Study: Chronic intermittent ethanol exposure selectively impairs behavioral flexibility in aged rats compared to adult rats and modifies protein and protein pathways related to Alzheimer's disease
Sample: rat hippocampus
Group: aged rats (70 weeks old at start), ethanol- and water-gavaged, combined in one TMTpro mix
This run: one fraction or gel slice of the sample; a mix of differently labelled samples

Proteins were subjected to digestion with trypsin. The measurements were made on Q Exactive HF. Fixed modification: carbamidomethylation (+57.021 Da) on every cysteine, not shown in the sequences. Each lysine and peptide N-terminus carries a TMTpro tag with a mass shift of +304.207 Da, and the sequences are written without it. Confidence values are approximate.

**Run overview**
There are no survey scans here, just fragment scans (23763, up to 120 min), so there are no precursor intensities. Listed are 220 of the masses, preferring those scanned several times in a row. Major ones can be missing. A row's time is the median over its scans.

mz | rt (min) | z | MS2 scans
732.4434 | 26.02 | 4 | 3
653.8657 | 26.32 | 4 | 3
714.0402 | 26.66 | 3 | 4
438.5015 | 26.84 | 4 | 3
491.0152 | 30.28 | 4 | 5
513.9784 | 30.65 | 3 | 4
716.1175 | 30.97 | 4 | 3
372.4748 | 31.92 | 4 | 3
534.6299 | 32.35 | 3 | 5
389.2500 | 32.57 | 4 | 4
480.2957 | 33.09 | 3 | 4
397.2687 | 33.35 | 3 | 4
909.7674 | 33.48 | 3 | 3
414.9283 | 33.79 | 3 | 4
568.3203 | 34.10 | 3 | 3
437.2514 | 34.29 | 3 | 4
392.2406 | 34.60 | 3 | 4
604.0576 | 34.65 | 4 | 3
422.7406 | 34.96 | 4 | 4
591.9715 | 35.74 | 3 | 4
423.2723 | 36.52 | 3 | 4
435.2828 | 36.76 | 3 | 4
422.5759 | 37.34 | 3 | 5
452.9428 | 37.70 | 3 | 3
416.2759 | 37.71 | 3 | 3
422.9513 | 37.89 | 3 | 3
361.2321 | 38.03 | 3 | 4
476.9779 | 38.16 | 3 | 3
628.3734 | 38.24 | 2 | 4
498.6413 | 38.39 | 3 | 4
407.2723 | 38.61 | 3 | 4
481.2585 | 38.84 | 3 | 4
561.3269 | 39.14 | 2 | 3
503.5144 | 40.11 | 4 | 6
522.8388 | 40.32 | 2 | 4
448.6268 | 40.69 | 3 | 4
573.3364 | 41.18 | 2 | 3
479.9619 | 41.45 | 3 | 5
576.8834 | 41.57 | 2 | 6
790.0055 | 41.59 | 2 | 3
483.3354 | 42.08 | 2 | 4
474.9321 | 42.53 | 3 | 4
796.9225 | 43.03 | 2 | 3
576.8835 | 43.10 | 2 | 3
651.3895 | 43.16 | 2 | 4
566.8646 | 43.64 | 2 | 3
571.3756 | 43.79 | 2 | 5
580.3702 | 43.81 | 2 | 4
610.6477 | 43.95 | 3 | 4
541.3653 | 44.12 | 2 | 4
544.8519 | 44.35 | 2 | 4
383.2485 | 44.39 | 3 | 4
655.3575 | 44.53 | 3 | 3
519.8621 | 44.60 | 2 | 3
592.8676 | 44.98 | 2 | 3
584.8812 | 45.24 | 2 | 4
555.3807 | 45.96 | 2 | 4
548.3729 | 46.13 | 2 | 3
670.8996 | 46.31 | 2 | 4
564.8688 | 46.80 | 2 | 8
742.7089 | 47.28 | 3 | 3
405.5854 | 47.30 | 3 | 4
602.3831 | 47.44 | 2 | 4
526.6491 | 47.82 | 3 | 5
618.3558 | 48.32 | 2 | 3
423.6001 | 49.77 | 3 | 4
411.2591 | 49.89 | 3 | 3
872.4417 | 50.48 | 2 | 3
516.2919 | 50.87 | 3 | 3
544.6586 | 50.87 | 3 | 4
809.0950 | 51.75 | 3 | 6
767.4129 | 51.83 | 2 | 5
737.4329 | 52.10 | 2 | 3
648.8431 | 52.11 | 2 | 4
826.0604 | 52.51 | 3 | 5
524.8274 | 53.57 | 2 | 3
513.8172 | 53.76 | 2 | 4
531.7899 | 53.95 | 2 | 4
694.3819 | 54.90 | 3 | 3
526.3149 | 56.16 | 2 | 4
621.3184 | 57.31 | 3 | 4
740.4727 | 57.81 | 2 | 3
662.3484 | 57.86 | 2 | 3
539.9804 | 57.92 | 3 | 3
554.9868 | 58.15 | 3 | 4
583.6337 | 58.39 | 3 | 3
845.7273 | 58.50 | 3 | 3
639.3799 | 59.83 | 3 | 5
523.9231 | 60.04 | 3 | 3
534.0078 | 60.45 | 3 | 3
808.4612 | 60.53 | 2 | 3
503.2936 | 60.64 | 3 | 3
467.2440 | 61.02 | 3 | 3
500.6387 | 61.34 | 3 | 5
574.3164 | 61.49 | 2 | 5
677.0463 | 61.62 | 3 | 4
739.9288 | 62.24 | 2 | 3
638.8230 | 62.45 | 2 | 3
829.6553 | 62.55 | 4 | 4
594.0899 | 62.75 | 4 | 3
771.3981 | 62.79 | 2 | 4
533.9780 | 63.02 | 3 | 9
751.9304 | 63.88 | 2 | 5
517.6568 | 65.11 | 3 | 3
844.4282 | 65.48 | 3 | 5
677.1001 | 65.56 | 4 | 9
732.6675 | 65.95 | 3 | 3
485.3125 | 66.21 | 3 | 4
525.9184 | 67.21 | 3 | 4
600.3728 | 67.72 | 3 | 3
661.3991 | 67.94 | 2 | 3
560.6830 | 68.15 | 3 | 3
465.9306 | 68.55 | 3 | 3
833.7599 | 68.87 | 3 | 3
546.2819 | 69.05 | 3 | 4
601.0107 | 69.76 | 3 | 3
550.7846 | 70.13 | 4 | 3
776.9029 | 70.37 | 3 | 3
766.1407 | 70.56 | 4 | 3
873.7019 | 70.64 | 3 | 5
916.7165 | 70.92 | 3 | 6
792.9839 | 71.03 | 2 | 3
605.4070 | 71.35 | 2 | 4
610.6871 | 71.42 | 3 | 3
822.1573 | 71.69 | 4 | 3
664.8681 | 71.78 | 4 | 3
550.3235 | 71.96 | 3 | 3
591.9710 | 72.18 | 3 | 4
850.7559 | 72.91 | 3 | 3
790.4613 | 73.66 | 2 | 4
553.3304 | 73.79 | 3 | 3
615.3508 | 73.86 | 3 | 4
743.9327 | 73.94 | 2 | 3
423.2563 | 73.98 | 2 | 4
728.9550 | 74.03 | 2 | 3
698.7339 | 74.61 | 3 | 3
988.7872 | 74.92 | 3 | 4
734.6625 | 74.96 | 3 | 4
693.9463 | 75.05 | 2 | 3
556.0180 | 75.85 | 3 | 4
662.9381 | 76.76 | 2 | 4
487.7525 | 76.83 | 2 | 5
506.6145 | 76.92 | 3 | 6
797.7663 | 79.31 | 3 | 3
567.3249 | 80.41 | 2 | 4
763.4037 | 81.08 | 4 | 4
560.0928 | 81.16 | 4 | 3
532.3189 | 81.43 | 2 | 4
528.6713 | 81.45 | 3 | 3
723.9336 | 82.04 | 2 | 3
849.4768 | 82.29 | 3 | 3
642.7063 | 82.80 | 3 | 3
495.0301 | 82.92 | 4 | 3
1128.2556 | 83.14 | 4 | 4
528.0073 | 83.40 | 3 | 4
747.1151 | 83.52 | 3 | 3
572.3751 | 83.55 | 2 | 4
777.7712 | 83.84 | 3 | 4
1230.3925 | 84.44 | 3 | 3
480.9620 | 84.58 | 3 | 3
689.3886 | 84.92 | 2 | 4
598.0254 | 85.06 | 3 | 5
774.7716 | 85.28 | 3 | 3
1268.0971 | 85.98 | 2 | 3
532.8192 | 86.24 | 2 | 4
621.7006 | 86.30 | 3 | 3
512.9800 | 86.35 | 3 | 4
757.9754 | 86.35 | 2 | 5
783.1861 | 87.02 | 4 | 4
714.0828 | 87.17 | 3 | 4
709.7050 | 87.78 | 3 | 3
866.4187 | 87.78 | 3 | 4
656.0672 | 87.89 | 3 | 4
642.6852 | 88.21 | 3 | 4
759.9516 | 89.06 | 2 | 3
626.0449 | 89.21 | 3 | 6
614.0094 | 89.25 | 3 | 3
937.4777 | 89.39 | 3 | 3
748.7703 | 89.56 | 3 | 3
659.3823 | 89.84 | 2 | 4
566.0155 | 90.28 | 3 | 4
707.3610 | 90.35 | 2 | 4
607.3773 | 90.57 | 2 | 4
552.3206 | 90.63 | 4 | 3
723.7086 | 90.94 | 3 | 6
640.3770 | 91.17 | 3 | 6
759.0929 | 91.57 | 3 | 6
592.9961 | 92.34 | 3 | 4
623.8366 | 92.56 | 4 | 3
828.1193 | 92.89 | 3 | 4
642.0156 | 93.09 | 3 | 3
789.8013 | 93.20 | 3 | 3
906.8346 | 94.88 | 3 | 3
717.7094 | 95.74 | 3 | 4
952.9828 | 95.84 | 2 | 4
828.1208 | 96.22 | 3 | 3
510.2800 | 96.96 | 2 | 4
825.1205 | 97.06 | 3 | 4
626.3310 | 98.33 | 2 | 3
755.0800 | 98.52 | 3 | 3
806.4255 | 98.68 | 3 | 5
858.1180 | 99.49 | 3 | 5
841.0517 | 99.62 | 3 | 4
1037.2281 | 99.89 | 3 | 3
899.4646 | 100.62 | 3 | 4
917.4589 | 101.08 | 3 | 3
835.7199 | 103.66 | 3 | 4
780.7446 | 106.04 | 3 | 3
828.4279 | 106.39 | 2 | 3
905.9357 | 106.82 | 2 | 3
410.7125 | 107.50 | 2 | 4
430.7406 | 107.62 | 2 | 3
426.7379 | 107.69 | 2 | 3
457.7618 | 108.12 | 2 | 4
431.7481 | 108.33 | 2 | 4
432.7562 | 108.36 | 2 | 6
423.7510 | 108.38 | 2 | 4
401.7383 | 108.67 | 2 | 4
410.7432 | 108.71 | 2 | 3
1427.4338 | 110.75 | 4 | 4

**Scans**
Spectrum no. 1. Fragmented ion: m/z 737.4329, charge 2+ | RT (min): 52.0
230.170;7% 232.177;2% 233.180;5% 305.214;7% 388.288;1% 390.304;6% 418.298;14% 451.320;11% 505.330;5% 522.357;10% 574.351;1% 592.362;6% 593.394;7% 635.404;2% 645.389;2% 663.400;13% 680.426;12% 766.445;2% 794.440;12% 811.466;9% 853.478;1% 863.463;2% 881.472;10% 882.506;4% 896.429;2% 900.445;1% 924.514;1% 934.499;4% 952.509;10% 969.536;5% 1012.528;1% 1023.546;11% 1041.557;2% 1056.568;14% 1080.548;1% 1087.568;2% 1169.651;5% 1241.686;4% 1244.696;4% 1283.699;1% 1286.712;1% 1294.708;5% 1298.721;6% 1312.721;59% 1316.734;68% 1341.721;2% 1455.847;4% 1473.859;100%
Peptide: LSSAMSAAK
Conf.: near certain, 99%
From: Malate dehydrogenase, cytoplasmic (Mdh1, O88989)
Assigned peaks:
whole tag: 305.214
a1: 390.304
b1: 418.298
y1: 451.320
b2: 505.330
y2: 522.357
b3-H2O: 574.351
b3: 592.362
y3: 593.394
a4: 635.404
b4-H2O: 645.389
b4: 663.400
y4: 680.426
a5: 766.445
b5: 794.440
y5: 811.466
a6: 853.478
b6-H2O: 863.463
b6: 881.472
y6: 882.506
a7: 924.514
b7-H2O: 934.499
b7: 952.509
y7: 969.536
b8: 1023.546
y8: 1056.568
precursor: 1473.859

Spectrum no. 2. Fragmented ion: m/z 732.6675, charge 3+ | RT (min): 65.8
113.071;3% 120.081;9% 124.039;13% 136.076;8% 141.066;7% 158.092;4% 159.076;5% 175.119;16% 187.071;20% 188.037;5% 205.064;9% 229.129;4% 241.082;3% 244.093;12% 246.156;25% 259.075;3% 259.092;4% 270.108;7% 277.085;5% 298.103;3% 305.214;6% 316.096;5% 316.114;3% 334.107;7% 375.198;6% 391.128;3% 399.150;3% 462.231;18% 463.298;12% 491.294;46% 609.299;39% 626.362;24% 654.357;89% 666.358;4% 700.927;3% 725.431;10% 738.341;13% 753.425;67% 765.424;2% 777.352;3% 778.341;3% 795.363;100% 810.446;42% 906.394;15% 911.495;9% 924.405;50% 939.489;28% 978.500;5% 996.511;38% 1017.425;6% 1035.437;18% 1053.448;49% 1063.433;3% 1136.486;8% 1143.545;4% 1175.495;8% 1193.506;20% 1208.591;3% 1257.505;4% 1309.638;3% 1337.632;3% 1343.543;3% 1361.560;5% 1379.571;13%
Peptide: WYVGEGM[+15.9949]EEGEFSEAR
Conf.: near certain, 99%
From: Tubulin alpha-1B chain (Tuba1b, Q6P9V9) (or a close relative)
Assigned peaks:
Imm-F: 120.081
Imm-Y: 136.076
y1-NH3: 158.092
int GE-CO: 159.076
y1: 175.119
int GE: 187.071
int GM[+15.9949]: 205.064
y2-NH3: 229.129
int EE-H2O: 241.082
int GEG: 244.093
y2: 246.156
int M[+15.9949]E-H2O: 259.075
int EE: 259.092
int M[+15.9949]E: 277.085
int EEG-H2O: 298.103
whole tag: 305.214
int EGM[+15.9949]-H2O: 316.096
int EEG: 316.114
int EGM[+15.9949]: 334.107
y3: 375.198
int GEGM[+15.9949]: 391.128
y4: 462.231
a1: 463.298
b1: 491.294
y5: 609.299
a2: 626.362
b2: 654.357
a3: 725.431
y6: 738.341
b3: 753.425
y7-H2O: 777.352
y7-NH3: 778.341
y7: 795.363
b4: 810.446
y8-H2O: 906.394
a5: 911.495
y8: 924.405
b5: 939.489
b6-H2O: 978.500
b6: 996.511
y9-H2O: 1035.437
y9: 1053.448
y10-CH4SO: 1136.486
b7: 1143.545
y11-CH4SO: 1193.506
b8-CH4SO: 1208.591
y11: 1257.505
b9-CH4SO: 1337.632
y13-CH4SO: 1379.571

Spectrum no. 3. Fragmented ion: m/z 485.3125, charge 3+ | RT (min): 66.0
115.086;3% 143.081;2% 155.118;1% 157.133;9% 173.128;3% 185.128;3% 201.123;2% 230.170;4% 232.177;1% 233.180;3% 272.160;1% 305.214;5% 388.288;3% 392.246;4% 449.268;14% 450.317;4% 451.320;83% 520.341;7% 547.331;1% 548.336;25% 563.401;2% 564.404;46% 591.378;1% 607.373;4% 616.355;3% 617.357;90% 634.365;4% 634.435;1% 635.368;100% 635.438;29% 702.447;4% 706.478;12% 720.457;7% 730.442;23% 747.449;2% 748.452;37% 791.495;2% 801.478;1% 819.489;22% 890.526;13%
Peptide: SGVSLAALK
Conf.: near certain, 99%
From: Histone H1.4 (H1-4, P15865) (or a close relative)
Assigned peaks:
int AA-CO: 115.086
int AA: 143.081
int LA-CO: 157.133
int SL-CO: 173.128
int LA: 185.128
int SL: 201.123
int SLA: 272.160
whole tag: 305.214
b1: 392.246
b2: 449.268
y1: 451.320
a3: 520.341
b3: 548.336
y2: 564.404
a4: 607.373
b4-H2O: 617.357
b4: 635.368
y3: 635.438
y4: 706.478
a5: 720.457
b5-H2O: 730.442
b5: 748.452
a6: 791.495
b6-H2O: 801.478
b6: 819.489
b7: 890.526

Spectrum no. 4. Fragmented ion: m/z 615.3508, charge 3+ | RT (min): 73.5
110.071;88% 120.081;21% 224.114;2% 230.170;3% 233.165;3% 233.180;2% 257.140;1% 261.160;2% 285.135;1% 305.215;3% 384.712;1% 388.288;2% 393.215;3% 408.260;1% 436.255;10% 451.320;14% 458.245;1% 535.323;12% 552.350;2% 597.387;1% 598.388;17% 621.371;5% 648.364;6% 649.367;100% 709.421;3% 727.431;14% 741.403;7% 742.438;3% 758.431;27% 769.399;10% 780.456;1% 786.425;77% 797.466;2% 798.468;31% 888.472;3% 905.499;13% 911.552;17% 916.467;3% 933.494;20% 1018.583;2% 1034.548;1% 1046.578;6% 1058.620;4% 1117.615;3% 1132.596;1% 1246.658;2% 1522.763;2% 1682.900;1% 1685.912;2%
Peptide: MVNHFIAEFK
Conf.: near certain, 99%
From: Heat shock cognate 71 kDa protein (Hspa8, P63018)
Assigned peaks:
Imm-H: 110.071
Imm-F: 120.081
int FI-CO: 233.165
int HF-CO: 257.140
int FI: 261.160
int HF: 285.135
whole tag: 305.215
b4-H2O²⁺: 384.712
a1: 408.260
b1: 436.255
y1: 451.320
b5-H2O²⁺: 458.245
b2: 535.323
y2: 598.388
a3: 621.371
b3: 649.367
y3-H2O: 709.421
y3: 727.431
a4: 758.431
b4-NH3: 769.399
y4-H2O: 780.456
b4: 786.425
y4: 798.468
a5: 905.499
y5: 911.552
b5-NH3: 916.467
b5: 933.494
a6: 1018.583
b6: 1046.578
y6: 1058.620
b7: 1117.615
b8: 1246.658

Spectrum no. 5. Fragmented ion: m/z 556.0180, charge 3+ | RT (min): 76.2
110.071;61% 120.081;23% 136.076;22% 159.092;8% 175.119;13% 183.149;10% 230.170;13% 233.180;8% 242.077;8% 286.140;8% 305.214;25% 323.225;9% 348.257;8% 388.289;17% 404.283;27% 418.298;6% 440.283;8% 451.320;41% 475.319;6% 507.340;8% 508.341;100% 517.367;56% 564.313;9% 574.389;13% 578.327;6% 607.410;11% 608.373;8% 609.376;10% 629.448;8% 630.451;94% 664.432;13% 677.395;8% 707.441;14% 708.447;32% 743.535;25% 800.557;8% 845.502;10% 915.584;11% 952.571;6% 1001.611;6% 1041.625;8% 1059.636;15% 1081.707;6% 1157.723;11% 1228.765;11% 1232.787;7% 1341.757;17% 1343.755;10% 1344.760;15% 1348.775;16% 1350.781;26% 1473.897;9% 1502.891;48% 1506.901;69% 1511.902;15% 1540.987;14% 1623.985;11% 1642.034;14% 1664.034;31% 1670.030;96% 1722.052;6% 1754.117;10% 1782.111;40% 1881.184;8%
Peptide: VIILGDSGVGK
Conf.: near certain, 99%
From: Ras-related protein Rab-7a (Rab7a, P09527)
Assigned peaks:
int LGD: 286.140
whole tag: 305.214
b1: 404.283
y1: 451.320
y2: 508.341
b2: 517.367
y3: 607.410
b3: 630.451
y4: 664.432
b4: 743.535
b5: 800.557
b6: 915.584
b8-H2O: 1041.625
b8: 1059.636

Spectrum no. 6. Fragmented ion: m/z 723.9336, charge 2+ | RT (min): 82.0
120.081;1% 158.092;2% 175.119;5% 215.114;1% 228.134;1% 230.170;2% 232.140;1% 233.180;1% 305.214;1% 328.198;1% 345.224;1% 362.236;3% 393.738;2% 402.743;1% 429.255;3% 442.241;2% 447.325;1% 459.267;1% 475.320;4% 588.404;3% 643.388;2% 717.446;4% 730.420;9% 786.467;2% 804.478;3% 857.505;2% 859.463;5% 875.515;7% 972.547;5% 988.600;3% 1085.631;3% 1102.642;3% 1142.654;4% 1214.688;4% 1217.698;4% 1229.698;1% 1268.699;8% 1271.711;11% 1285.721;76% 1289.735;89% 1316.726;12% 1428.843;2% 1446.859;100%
Peptide: GLIESALNLGR
Conf.: near certain, 99%
From: Protein RUFY3 (Rufy3, Q5FVJ0)
Assigned peaks:
y1-NH3: 158.092
y1: 175.119
y2-NH3: 215.114
y2: 232.140
whole tag: 305.214
y3-NH3: 328.198
y3: 345.224
b1: 362.236
y4-NH3: 442.241
a2: 447.325
y4: 459.267
b2: 475.320
b3: 588.404
y6: 643.388
b4: 717.446
y7: 730.420
b5-H2O: 786.467
b5: 804.478
b6-H2O: 857.505
y8: 859.463
b6: 875.515
y9: 972.547
b7: 988.600
y10: 1085.631
b8: 1102.642
precursor: 1446.859

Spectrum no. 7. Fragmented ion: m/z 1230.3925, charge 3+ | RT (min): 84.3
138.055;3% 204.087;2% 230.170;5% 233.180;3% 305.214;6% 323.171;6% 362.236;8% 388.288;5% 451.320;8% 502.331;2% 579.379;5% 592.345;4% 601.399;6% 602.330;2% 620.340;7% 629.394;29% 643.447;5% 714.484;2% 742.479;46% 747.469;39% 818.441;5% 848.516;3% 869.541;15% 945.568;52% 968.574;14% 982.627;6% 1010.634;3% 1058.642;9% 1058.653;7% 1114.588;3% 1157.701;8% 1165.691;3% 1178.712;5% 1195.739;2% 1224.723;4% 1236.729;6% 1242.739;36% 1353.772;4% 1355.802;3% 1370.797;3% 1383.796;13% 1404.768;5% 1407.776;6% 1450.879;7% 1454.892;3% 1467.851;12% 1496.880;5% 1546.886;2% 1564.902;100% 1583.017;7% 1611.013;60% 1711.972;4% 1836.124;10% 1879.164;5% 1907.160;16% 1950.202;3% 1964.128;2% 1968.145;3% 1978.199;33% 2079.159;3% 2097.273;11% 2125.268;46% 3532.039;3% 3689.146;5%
Peptide: GPAVLPEPLKPQAAFPPQPSLPTPAQK
Conf.: near certain, 99%
From: Synaptojanin-1 (Synj1, Q62910)
Assigned peaks:
whole tag: 305.214
int PPQ: 323.171
b1: 362.236
y1: 451.320
a3: 502.331
y2: 579.379
a4: 601.399
int PPQPSL: 620.340
b4: 629.394
int PLK: 643.447
a5: 714.484
b5: 742.479
y4: 747.469
y5: 848.516
int PEPLK: 869.541
y6: 945.568
b7: 968.574
y7: 1058.653
b9: 1178.712
precursor-NH3³⁺: 1224.723
y9: 1242.739
y10-NH3: 1353.772
y10: 1370.797
y11: 1467.851
y12-H2O: 1546.886
y12: 1564.902
a10: 1583.017
b10: 1611.013
y13: 1711.972
b12: 1836.124
a13: 1879.164
b13: 1907.160
a14: 1950.202
b14: 1978.199
y17: 2079.159
a15: 2097.273
b15: 2125.268
precursor: 3689.146

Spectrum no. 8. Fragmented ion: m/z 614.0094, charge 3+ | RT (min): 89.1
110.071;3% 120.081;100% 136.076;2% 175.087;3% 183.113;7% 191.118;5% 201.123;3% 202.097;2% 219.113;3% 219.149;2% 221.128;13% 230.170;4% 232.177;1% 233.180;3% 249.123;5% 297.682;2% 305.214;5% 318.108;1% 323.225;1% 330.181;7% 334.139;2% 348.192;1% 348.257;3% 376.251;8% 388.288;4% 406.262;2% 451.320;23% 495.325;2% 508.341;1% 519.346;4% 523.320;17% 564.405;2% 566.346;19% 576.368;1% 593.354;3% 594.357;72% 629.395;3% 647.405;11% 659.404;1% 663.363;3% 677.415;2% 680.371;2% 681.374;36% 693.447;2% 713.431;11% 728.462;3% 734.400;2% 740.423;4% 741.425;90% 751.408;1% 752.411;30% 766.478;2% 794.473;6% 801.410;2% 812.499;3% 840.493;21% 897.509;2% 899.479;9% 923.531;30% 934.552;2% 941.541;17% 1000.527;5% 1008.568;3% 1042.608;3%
Peptide: AFAFVTFADDK
Conf.: near certain, 99%
From: TAR DNA-binding protein 43 (Tardbp, A0A8I6GLU8)
Assigned peaks:
Imm-F: 120.081
int VT-H2O: 183.113
int FA-CO: 191.118
int VT: 201.123
int FA: 219.113
int TF-CO: 221.128
int TF: 249.123
whole tag: 305.214
int FVT-H2O: 330.181
int FAD: 334.139
int FVT: 348.192
a1: 348.257
b1: 376.251
y1: 451.320
a2: 495.325
b2: 523.320
y2: 566.346
b3: 594.357
y3-H2O: 663.363
y3: 681.374
a4: 713.431
y4-H2O: 734.400
b4: 741.425
y4: 752.411
a5: 812.499
b5: 840.493
y5: 899.479
b6-H2O: 923.531
b6: 941.541
y6: 1000.527

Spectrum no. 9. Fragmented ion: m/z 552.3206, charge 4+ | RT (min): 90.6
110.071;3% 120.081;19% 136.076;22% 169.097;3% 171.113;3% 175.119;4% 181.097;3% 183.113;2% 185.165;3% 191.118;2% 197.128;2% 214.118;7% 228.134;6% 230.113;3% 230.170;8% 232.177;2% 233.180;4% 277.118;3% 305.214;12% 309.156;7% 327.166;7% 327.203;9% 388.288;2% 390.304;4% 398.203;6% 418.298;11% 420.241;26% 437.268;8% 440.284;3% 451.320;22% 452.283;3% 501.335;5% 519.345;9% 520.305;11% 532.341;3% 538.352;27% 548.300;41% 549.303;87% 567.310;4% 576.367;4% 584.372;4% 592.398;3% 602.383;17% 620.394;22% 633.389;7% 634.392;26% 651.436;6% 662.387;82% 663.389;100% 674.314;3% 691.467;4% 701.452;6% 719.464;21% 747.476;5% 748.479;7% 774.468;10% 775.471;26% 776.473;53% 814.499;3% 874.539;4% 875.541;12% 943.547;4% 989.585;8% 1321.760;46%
Peptide: LTTVPTQAFEYLSK
Conf.: near certain, 99%
From: Leucine-rich repeat-containing protein 4B (Lrrc4b, P0CC10)
Assigned peaks:
Imm-F: 120.081
Imm-Y: 136.076
whole tag: 305.214
int PTQ-H2O: 309.156
int PTQ: 327.166
a1: 390.304
int PTQA: 398.203
b1: 418.298
y1: 451.320
b2-H2O: 501.335
b2: 519.345
y2: 538.352
a3: 592.398
b3-H2O: 602.383
b3: 620.394
y3: 651.436
int PTQAFE: 674.314
a4: 691.467
b4-H2O: 701.452
b4: 719.464
y4: 814.499
y5: 943.547

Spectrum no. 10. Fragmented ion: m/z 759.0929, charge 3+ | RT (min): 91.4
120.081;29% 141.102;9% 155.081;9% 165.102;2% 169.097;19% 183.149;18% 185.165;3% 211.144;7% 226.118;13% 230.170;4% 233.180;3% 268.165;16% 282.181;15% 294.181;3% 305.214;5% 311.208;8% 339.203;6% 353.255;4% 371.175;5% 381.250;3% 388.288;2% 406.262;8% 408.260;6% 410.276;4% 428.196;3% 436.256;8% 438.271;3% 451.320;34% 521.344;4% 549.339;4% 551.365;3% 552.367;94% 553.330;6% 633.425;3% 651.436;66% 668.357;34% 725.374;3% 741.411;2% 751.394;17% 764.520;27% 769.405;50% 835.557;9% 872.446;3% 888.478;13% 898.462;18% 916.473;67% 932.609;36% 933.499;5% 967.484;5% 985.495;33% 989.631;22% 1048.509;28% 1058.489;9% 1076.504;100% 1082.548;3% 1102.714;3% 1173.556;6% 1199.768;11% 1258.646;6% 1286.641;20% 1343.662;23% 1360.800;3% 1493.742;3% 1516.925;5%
Peptide: TFDTFCPLGPALVTK
Conf.: near certain, 99%
From: Oxaloacetate tautomerase Fahd2a, mitochondrial (Fahd2a, B2RYW9)
Assigned peaks:
Imm-F: 120.081
int PA-CO: 141.102
int GP: 155.081
int PA: 169.097
int PL-CO: 183.149
int PL: 211.144
int GPA: 226.118
int PLG: 268.165
int PAL: 282.181
whole tag: 305.214
int LGPA: 339.203
int CPL: 371.175
int PALV: 381.250
b1: 406.262
int CPLG: 428.196
int PLGPA: 436.256
y1: 451.320
int PLGPAL: 549.339
y2: 552.367
b2: 553.330
y3-H2O: 633.425
y3: 651.436
b3: 668.357
a4: 741.411
b4-H2O: 751.394
y4: 764.520
b4: 769.405
y5: 835.557
a5: 888.478
b5-H2O: 898.462
b5: 916.473
y6: 932.609
y7: 989.631
a6: 1048.509
b6-H2O: 1058.489
b6: 1076.504
y8: 1102.714
b7: 1173.556
y9: 1199.768
a8: 1258.646
b8: 1286.641
b9: 1343.662
b11-H2O: 1493.742

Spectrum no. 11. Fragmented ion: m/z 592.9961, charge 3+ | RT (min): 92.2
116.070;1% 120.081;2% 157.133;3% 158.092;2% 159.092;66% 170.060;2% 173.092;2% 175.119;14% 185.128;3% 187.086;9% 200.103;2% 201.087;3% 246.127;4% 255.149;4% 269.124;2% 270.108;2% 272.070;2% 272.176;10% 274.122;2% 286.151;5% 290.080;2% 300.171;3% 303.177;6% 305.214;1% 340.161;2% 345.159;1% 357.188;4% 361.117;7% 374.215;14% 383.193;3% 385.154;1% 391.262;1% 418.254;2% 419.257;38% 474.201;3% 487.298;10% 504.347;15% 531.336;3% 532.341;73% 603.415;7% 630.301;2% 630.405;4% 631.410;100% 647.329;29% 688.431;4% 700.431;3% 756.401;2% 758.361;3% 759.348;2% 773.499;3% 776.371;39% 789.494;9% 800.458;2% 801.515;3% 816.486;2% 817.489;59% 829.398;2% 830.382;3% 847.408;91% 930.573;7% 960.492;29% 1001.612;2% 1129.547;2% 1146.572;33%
Peptide: NIVWIAECIAQR
Conf.: near certain, 99%
From: ATPase H+ transporting V0 subunit D1 (Atp6v0d1, F7FFW7)
Assigned peaks:
int IA-CO: 157.133
y1-NH3: 158.092
Imm-W: 159.092
int AE-CO: 173.092
y1: 175.119
int IA: 185.128
int AQ: 200.103
int AE: 201.087
int CI-CO: 246.127
int EC-H2O: 272.070
int WI-CO: 272.176
int CI: 274.122
y2-NH3: 286.151
int EC: 290.080
int WI: 300.171
y2: 303.177
whole tag: 305.214
int CIA: 345.159
y3-NH3: 357.188
int AEC: 361.117
y3: 374.215
a1: 391.262
b1: 419.257
int IAEC: 474.201
y4: 487.298
a2: 504.347
b2: 532.341
a3: 603.415
y5-NH3: 630.301
b3: 631.410
y5: 647.329
y6-H2O: 758.361
y6-NH3: 759.348
y6: 776.371
a4: 789.494
b4-NH3: 800.458
b4: 817.489
y7-H2O: 829.398
y7-NH3: 830.382
y7: 847.408
b5: 930.573
y8: 960.492
b6: 1001.612
y9-NH3: 1129.547
y9: 1146.572

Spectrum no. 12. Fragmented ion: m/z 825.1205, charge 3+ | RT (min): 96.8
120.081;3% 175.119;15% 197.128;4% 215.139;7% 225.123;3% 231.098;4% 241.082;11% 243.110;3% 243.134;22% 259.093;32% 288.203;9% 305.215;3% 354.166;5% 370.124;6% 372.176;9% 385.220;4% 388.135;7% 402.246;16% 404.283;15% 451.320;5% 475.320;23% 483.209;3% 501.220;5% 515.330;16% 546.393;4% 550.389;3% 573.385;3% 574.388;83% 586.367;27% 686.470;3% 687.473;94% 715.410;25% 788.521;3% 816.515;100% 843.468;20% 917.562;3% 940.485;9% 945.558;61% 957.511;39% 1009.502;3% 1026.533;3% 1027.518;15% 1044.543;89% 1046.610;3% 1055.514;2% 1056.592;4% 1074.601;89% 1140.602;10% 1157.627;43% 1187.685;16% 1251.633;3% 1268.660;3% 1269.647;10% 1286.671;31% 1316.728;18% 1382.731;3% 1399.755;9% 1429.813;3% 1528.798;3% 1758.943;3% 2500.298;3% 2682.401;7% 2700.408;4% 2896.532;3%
Peptide: VAVLEEELELSNQEALNLR
Conf.: near certain, 99%
From: Liprin-alpha-3 (Ppfia3, Q91Z79)
Assigned peaks:
y1: 175.119
int LE-CO: 215.139
int LE-H2O: 225.123
int EE-CO: 231.098
int EE-H2O: 241.082
int NQ: 243.110
int LE: 243.134
int EE: 259.093
y2: 288.203
whole tag: 305.215
int LEE-H2O: 354.166
int EEE-H2O: 370.124
int LEE: 372.176
y3-NH3: 385.220
int EEE: 388.135
y3: 402.246
b1: 404.283
b2: 475.320
int LEEE: 501.220
y4: 515.330
a3: 546.393
b3: 574.388
y5: 586.367
b4: 687.473
y6: 715.410
a5: 788.521
b5: 816.515
y7: 843.468
a6: 917.562
y8-NH3: 940.485
b6: 945.558
y8: 957.511
y9-H2O: 1026.533
y9-NH3: 1027.518
y9: 1044.543
a7: 1046.610
b7-H2O: 1056.592
b7: 1074.601
y10-NH3: 1140.602
y10: 1157.627
b8: 1187.685
y11-H2O: 1268.660
y11-NH3: 1269.647
y11: 1286.671
b9: 1316.728
y12-NH3: 1382.731
y12: 1399.755
b10: 1429.813
y13: 1528.798
b13: 1758.943

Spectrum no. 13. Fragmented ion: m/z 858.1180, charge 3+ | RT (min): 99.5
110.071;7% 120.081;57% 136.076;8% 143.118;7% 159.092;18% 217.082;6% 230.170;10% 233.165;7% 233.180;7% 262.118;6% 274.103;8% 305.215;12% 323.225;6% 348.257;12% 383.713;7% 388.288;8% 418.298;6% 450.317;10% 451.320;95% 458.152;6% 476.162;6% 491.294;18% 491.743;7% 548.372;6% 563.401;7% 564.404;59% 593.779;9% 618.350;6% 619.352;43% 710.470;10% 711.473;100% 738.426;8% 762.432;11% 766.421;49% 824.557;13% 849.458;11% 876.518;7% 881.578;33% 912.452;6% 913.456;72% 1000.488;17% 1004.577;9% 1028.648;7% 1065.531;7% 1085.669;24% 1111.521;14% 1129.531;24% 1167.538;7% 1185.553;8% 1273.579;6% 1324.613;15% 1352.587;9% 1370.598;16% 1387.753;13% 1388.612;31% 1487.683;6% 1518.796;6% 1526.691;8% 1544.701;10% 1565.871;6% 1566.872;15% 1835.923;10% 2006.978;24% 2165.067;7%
Peptide: WQFM[+15.9949]SEGSDVGFGIFLK
Conf.: near certain, 99%
From: SEC14-like protein 2 (Sec14l2, Q99MS0)
Assigned peaks:
Imm-F: 120.081
Imm-W: 159.092
int SE: 217.082
int GFG: 262.118
int SEG: 274.103
whole tag: 305.215
y1: 451.320
b1: 491.294
y2: 564.404
b2: 619.352
y3: 711.473
a3: 738.426
b3: 766.421
y4: 824.557
b4-CH4SO: 849.458
y5: 881.578
b4: 913.456
b5: 1000.488
y6: 1028.648
b6-CH4SO: 1065.531
y7: 1085.669
b6-H2O: 1111.521
b6: 1129.531
b8: 1273.579
b9-CH4SO: 1324.613
b9-H2O: 1370.598
b9: 1388.612
b10: 1487.683
b11-H2O: 1526.691
b11: 1544.701

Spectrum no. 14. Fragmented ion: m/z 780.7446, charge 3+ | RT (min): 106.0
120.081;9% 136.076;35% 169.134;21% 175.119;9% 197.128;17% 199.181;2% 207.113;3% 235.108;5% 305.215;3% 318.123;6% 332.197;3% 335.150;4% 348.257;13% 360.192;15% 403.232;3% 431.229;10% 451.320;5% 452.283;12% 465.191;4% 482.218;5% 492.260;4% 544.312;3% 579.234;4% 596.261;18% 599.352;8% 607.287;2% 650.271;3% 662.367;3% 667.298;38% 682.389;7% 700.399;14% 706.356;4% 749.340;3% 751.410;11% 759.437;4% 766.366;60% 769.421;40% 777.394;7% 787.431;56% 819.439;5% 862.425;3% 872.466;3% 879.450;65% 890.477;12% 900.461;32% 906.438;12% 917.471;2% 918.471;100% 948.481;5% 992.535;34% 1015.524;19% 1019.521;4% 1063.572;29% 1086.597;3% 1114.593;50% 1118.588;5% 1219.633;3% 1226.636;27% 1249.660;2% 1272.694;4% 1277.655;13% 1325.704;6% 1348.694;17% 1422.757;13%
Peptide: FFTSMPVYAIIVANFCR
Conf.: near certain, 99%
From: Vesicular glutamate transporter 1 (Slc17a7, Q62634) (or a close relative)
Assigned peaks:
Imm-F: 120.081
Imm-Y: 136.076
int PV-CO: 169.134
y1: 175.119
int PV: 197.128
int YA-CO: 207.113
int YA: 235.108
whole tag: 305.215
y2-NH3: 318.123
y2: 335.150
int PVY: 360.192
int PVYA: 431.229
b1: 452.283
y3-NH3: 465.191
y3: 482.218
int PVYAI: 544.312
y4-NH3: 579.234
y4: 596.261
b2: 599.352
y5-NH3: 650.271
y5: 667.298
b3-H2O: 682.389
b3: 700.399
y6-NH3: 749.340
a4: 759.437
y6: 766.366
b4-H2O: 769.421
y13²⁺: 777.394
b4: 787.431
y7-NH3: 862.425
y7: 879.450
a5: 890.477
b5-H2O: 900.461
b5: 918.471
y8: 992.535
b6: 1015.524
y9: 1063.572
a7: 1086.597
b7: 1114.593
y10: 1226.636
a8: 1249.660
b8: 1277.655
y11: 1325.704
b9: 1348.694
y12: 1422.757

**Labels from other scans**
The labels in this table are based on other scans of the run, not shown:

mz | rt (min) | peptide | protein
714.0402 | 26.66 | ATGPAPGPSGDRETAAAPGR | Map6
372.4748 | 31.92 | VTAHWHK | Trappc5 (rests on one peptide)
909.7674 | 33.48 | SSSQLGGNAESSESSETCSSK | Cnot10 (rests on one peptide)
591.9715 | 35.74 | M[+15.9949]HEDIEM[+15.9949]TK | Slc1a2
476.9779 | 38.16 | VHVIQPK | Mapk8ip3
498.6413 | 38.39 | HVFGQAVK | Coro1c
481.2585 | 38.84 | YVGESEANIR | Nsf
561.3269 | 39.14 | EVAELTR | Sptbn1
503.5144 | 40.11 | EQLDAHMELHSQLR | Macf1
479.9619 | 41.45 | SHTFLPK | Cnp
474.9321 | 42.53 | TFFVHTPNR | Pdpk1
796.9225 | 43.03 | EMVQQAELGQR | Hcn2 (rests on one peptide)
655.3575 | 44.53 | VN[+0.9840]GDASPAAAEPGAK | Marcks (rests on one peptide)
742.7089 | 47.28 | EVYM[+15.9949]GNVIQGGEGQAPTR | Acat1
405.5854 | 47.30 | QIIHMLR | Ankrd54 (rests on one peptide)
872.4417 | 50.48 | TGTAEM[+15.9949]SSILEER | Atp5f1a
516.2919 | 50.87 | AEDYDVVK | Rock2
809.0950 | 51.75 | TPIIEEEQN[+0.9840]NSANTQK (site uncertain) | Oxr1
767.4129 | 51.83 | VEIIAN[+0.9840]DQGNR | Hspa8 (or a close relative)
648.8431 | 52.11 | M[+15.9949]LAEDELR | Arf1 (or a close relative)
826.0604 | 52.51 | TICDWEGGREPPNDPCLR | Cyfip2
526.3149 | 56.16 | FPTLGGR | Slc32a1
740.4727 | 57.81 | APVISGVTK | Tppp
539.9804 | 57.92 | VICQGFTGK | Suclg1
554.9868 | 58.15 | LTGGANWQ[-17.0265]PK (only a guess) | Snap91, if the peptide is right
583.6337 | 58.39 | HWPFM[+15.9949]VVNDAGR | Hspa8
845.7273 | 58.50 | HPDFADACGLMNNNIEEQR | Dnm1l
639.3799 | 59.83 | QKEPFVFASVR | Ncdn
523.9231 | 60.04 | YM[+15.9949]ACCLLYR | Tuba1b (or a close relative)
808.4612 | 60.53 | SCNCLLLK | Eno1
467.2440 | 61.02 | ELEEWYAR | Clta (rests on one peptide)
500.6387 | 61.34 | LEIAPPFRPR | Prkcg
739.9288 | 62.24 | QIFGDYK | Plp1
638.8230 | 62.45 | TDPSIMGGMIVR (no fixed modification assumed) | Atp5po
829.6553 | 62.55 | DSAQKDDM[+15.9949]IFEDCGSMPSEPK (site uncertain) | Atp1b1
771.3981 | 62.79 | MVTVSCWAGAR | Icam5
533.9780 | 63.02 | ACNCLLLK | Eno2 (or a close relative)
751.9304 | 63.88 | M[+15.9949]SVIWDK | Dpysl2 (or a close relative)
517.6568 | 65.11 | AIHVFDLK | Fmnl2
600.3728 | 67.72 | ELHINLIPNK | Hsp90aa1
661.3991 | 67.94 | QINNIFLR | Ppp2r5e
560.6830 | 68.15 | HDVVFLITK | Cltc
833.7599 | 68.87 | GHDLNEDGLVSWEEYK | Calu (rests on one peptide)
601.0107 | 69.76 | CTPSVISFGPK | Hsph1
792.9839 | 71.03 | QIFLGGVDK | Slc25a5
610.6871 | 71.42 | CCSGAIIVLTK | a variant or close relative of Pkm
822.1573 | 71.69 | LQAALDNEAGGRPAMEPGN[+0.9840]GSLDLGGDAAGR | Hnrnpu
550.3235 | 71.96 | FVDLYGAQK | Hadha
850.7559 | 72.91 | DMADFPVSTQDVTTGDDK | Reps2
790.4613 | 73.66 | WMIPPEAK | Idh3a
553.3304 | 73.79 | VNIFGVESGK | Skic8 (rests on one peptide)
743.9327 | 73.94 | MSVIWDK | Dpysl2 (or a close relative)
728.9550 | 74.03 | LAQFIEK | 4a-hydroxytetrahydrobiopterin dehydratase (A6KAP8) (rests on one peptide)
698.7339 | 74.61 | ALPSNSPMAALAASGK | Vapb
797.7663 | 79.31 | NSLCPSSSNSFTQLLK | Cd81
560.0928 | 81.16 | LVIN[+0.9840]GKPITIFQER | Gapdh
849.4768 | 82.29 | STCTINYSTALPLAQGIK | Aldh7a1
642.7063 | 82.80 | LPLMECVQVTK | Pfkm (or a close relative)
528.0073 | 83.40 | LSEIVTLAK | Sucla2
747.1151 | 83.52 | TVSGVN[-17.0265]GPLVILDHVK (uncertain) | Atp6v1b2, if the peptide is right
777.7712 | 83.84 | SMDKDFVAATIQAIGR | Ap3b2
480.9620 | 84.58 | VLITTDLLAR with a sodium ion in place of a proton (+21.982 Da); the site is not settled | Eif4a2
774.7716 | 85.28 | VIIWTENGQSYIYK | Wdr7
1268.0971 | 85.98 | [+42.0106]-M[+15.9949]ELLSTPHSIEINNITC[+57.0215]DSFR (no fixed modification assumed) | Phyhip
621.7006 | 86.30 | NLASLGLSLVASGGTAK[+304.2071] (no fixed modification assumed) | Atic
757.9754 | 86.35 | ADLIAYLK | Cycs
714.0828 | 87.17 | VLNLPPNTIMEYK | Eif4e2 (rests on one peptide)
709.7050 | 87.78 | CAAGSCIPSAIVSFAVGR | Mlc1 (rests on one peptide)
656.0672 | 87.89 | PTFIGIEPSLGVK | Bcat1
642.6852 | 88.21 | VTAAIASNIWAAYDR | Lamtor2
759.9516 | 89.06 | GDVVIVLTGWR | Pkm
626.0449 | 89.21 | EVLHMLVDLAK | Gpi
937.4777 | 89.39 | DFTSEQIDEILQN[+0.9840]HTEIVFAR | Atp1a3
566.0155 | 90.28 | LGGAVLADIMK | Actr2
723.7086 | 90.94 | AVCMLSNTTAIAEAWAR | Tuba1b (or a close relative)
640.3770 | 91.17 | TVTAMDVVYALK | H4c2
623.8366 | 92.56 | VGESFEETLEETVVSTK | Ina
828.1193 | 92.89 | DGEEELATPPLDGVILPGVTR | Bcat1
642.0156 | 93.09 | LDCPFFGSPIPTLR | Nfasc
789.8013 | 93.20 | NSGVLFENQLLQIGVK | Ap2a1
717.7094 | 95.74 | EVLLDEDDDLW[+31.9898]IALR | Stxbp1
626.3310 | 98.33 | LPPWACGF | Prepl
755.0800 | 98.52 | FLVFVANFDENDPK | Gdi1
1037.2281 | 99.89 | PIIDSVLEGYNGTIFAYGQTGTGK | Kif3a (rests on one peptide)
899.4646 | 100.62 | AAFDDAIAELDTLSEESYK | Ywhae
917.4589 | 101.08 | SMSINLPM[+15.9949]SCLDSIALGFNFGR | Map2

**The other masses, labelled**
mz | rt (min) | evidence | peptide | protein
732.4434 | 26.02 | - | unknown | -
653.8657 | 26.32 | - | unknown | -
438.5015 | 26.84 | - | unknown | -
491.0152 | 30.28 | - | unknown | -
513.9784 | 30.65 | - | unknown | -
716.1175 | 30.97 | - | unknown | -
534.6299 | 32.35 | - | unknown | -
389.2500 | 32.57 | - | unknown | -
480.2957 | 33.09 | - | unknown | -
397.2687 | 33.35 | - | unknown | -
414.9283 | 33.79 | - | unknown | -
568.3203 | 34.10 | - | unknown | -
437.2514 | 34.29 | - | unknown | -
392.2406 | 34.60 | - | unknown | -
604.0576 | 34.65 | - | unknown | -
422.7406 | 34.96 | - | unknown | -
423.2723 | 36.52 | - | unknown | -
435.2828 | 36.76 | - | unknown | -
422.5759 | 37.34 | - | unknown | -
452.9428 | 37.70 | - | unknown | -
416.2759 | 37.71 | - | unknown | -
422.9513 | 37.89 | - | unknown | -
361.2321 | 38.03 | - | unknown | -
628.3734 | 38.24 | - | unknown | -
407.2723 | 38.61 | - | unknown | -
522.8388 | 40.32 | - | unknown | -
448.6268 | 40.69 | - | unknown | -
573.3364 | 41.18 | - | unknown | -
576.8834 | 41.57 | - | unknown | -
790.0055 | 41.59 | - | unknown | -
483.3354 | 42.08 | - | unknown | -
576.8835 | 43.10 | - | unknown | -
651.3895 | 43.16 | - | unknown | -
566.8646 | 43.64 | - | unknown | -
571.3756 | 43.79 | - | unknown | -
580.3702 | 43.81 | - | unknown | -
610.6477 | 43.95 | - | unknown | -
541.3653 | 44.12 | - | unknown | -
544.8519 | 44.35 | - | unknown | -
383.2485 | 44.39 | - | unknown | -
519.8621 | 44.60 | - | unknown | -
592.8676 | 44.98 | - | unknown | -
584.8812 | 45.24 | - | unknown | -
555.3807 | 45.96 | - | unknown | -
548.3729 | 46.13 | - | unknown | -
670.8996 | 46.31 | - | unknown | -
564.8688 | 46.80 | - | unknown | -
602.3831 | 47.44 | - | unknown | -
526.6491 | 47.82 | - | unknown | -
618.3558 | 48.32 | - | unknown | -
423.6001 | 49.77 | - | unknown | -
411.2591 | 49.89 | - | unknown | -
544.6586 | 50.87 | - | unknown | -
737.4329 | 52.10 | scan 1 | LSSAMSAAK | Mdh1
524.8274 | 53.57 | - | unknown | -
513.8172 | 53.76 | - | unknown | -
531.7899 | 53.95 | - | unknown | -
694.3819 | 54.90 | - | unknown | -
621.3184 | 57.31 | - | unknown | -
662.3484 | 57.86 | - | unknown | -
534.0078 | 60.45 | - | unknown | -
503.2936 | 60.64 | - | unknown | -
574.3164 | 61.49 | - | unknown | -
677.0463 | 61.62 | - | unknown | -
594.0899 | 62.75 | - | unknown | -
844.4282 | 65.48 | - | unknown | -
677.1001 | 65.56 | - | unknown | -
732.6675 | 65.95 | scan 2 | WYVGEGM[+15.9949]EEGEFSEAR | Tuba1b (or a close relative)
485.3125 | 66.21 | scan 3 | SGVSLAALK | H1-4 (or a close relative)
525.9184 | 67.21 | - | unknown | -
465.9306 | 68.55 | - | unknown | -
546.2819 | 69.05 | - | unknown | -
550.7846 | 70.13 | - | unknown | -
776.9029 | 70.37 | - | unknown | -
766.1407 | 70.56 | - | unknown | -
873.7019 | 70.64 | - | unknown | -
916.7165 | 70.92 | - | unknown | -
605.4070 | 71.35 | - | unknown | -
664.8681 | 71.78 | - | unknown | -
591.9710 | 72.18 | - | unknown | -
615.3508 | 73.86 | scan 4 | MVNHFIAEFK | Hspa8
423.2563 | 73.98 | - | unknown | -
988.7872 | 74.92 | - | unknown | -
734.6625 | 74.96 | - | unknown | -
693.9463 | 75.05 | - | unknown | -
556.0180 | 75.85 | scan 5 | VIILGDSGVGK | Rab7a
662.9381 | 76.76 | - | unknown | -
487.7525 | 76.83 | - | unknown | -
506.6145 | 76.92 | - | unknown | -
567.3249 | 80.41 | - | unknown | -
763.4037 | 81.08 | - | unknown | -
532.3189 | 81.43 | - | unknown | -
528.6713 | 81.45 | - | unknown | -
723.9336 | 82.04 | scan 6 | GLIESALNLGR | Rufy3
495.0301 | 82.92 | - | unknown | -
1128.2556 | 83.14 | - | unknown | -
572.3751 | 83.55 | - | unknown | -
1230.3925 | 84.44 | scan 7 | GPAVLPEPLKPQAAFPPQPSLPTPAQK | Synj1
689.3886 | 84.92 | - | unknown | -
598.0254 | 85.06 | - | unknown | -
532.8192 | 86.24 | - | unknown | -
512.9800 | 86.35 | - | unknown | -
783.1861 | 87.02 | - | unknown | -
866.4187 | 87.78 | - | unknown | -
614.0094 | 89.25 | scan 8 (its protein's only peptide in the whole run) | AFAFVTFADDK | Tardbp (rests on one peptide)
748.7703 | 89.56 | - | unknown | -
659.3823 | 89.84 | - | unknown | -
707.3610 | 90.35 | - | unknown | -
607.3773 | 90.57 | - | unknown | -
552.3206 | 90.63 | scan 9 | LTTVPTQAFEYLSK | Lrrc4b
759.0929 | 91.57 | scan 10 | TFDTFCPLGPALVTK | Fahd2a
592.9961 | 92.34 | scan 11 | NIVWIAECIAQR | Atp6v0d1
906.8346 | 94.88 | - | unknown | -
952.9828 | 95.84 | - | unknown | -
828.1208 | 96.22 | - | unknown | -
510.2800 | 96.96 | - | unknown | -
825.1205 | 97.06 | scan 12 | VAVLEEELELSNQEALNLR | Ppfia3
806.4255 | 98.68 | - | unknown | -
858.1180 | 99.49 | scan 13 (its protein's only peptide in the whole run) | WQFM[+15.9949]SEGSDVGFGIFLK | Sec14l2 (rests on one peptide)
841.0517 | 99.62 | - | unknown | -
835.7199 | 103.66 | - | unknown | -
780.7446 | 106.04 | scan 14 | FFTSMPVYAIIVANFCR | Slc17a7 (or a close relative)
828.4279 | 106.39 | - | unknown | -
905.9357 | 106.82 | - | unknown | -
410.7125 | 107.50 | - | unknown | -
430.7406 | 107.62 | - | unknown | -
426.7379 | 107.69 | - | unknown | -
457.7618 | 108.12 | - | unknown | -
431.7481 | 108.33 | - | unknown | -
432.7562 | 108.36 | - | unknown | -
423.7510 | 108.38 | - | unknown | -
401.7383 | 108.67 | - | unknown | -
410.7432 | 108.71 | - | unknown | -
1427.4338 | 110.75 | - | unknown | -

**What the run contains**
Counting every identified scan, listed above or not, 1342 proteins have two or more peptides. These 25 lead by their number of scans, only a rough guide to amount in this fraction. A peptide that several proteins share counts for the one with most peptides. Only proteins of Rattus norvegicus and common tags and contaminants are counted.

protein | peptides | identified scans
Tubulin alpha-1B chain (Tuba1b, Q6P9V9) (or a close relative) | 14 | 108
Dynamin-1 (Dnm1, P21575) | 17 | 54
ATP synthase F(1) complex subunit alpha, mitochondrial (Atp5f1a, P15999) | 12 | 53
Spectrin alpha chain, non-erythrocytic 1 (Sptan1, P16086) | 34 | 52
Tubulin beta-2A chain (Tubb2a, P85108) | 29 | 49
14-3-3 protein epsilon (Ywhae, P62260) | 9 | 49
Heat shock cognate 71 kDa protein (Hspa8, P63018) | 15 | 45
Microtubule-associated protein 1A (Map1a, P34926) | 24 | 39
Glucose-6-phosphate isomerase (Gpi, Q6P6V0) | 13 | 39
V-type proton ATPase catalytic subunit A (Atp6v1a, A0A1W2Q641) | 12 | 35
Sodium/potassium-transporting ATPase subunit alpha-3 (Atp1a3, P06687) | 16 | 34
Spectrin beta chain (Sptbn1, A6JQC5) | 23 | 32
Microtubule-associated protein 2 (Map2, P15146) | 19 | 32
Clathrin heavy chain 1 (Cltc, P11442) | 17 | 32
Alpha-internexin (Ina, P23565) | 9 | 32
Actin-related protein 2/3 complex subunit 2 (Arpc2, P85970) | 4 | 30
Syntaxin-binding protein 1 (Stxbp1, P61765) | 8 | 28
Microtubule-associated protein 1B (Map1b, P15205) | 15 | 27
ADP/ATP translocase 1 (Slc25a4, Q05962) | 8 | 26
Dihydropyrimidinase-related protein 2 (Dpysl2, P47942) | 10 | 25
Ankyrin 2 (Ank2, A0A0G2KAS9) | 16 | 23
Sodium/potassium-transporting ATPase subunit beta-1 (Atp1b1, P07340) | 6 | 22
Microtubule-actin cross-linking factor 1 (Macf1, D3ZHV2) | 14 | 21
Calmodulin-1 (Calm1, P0DP29) | 9 | 21
Excitatory amino acid transporter 2 (Slc1a2, P31596) | 8 | 21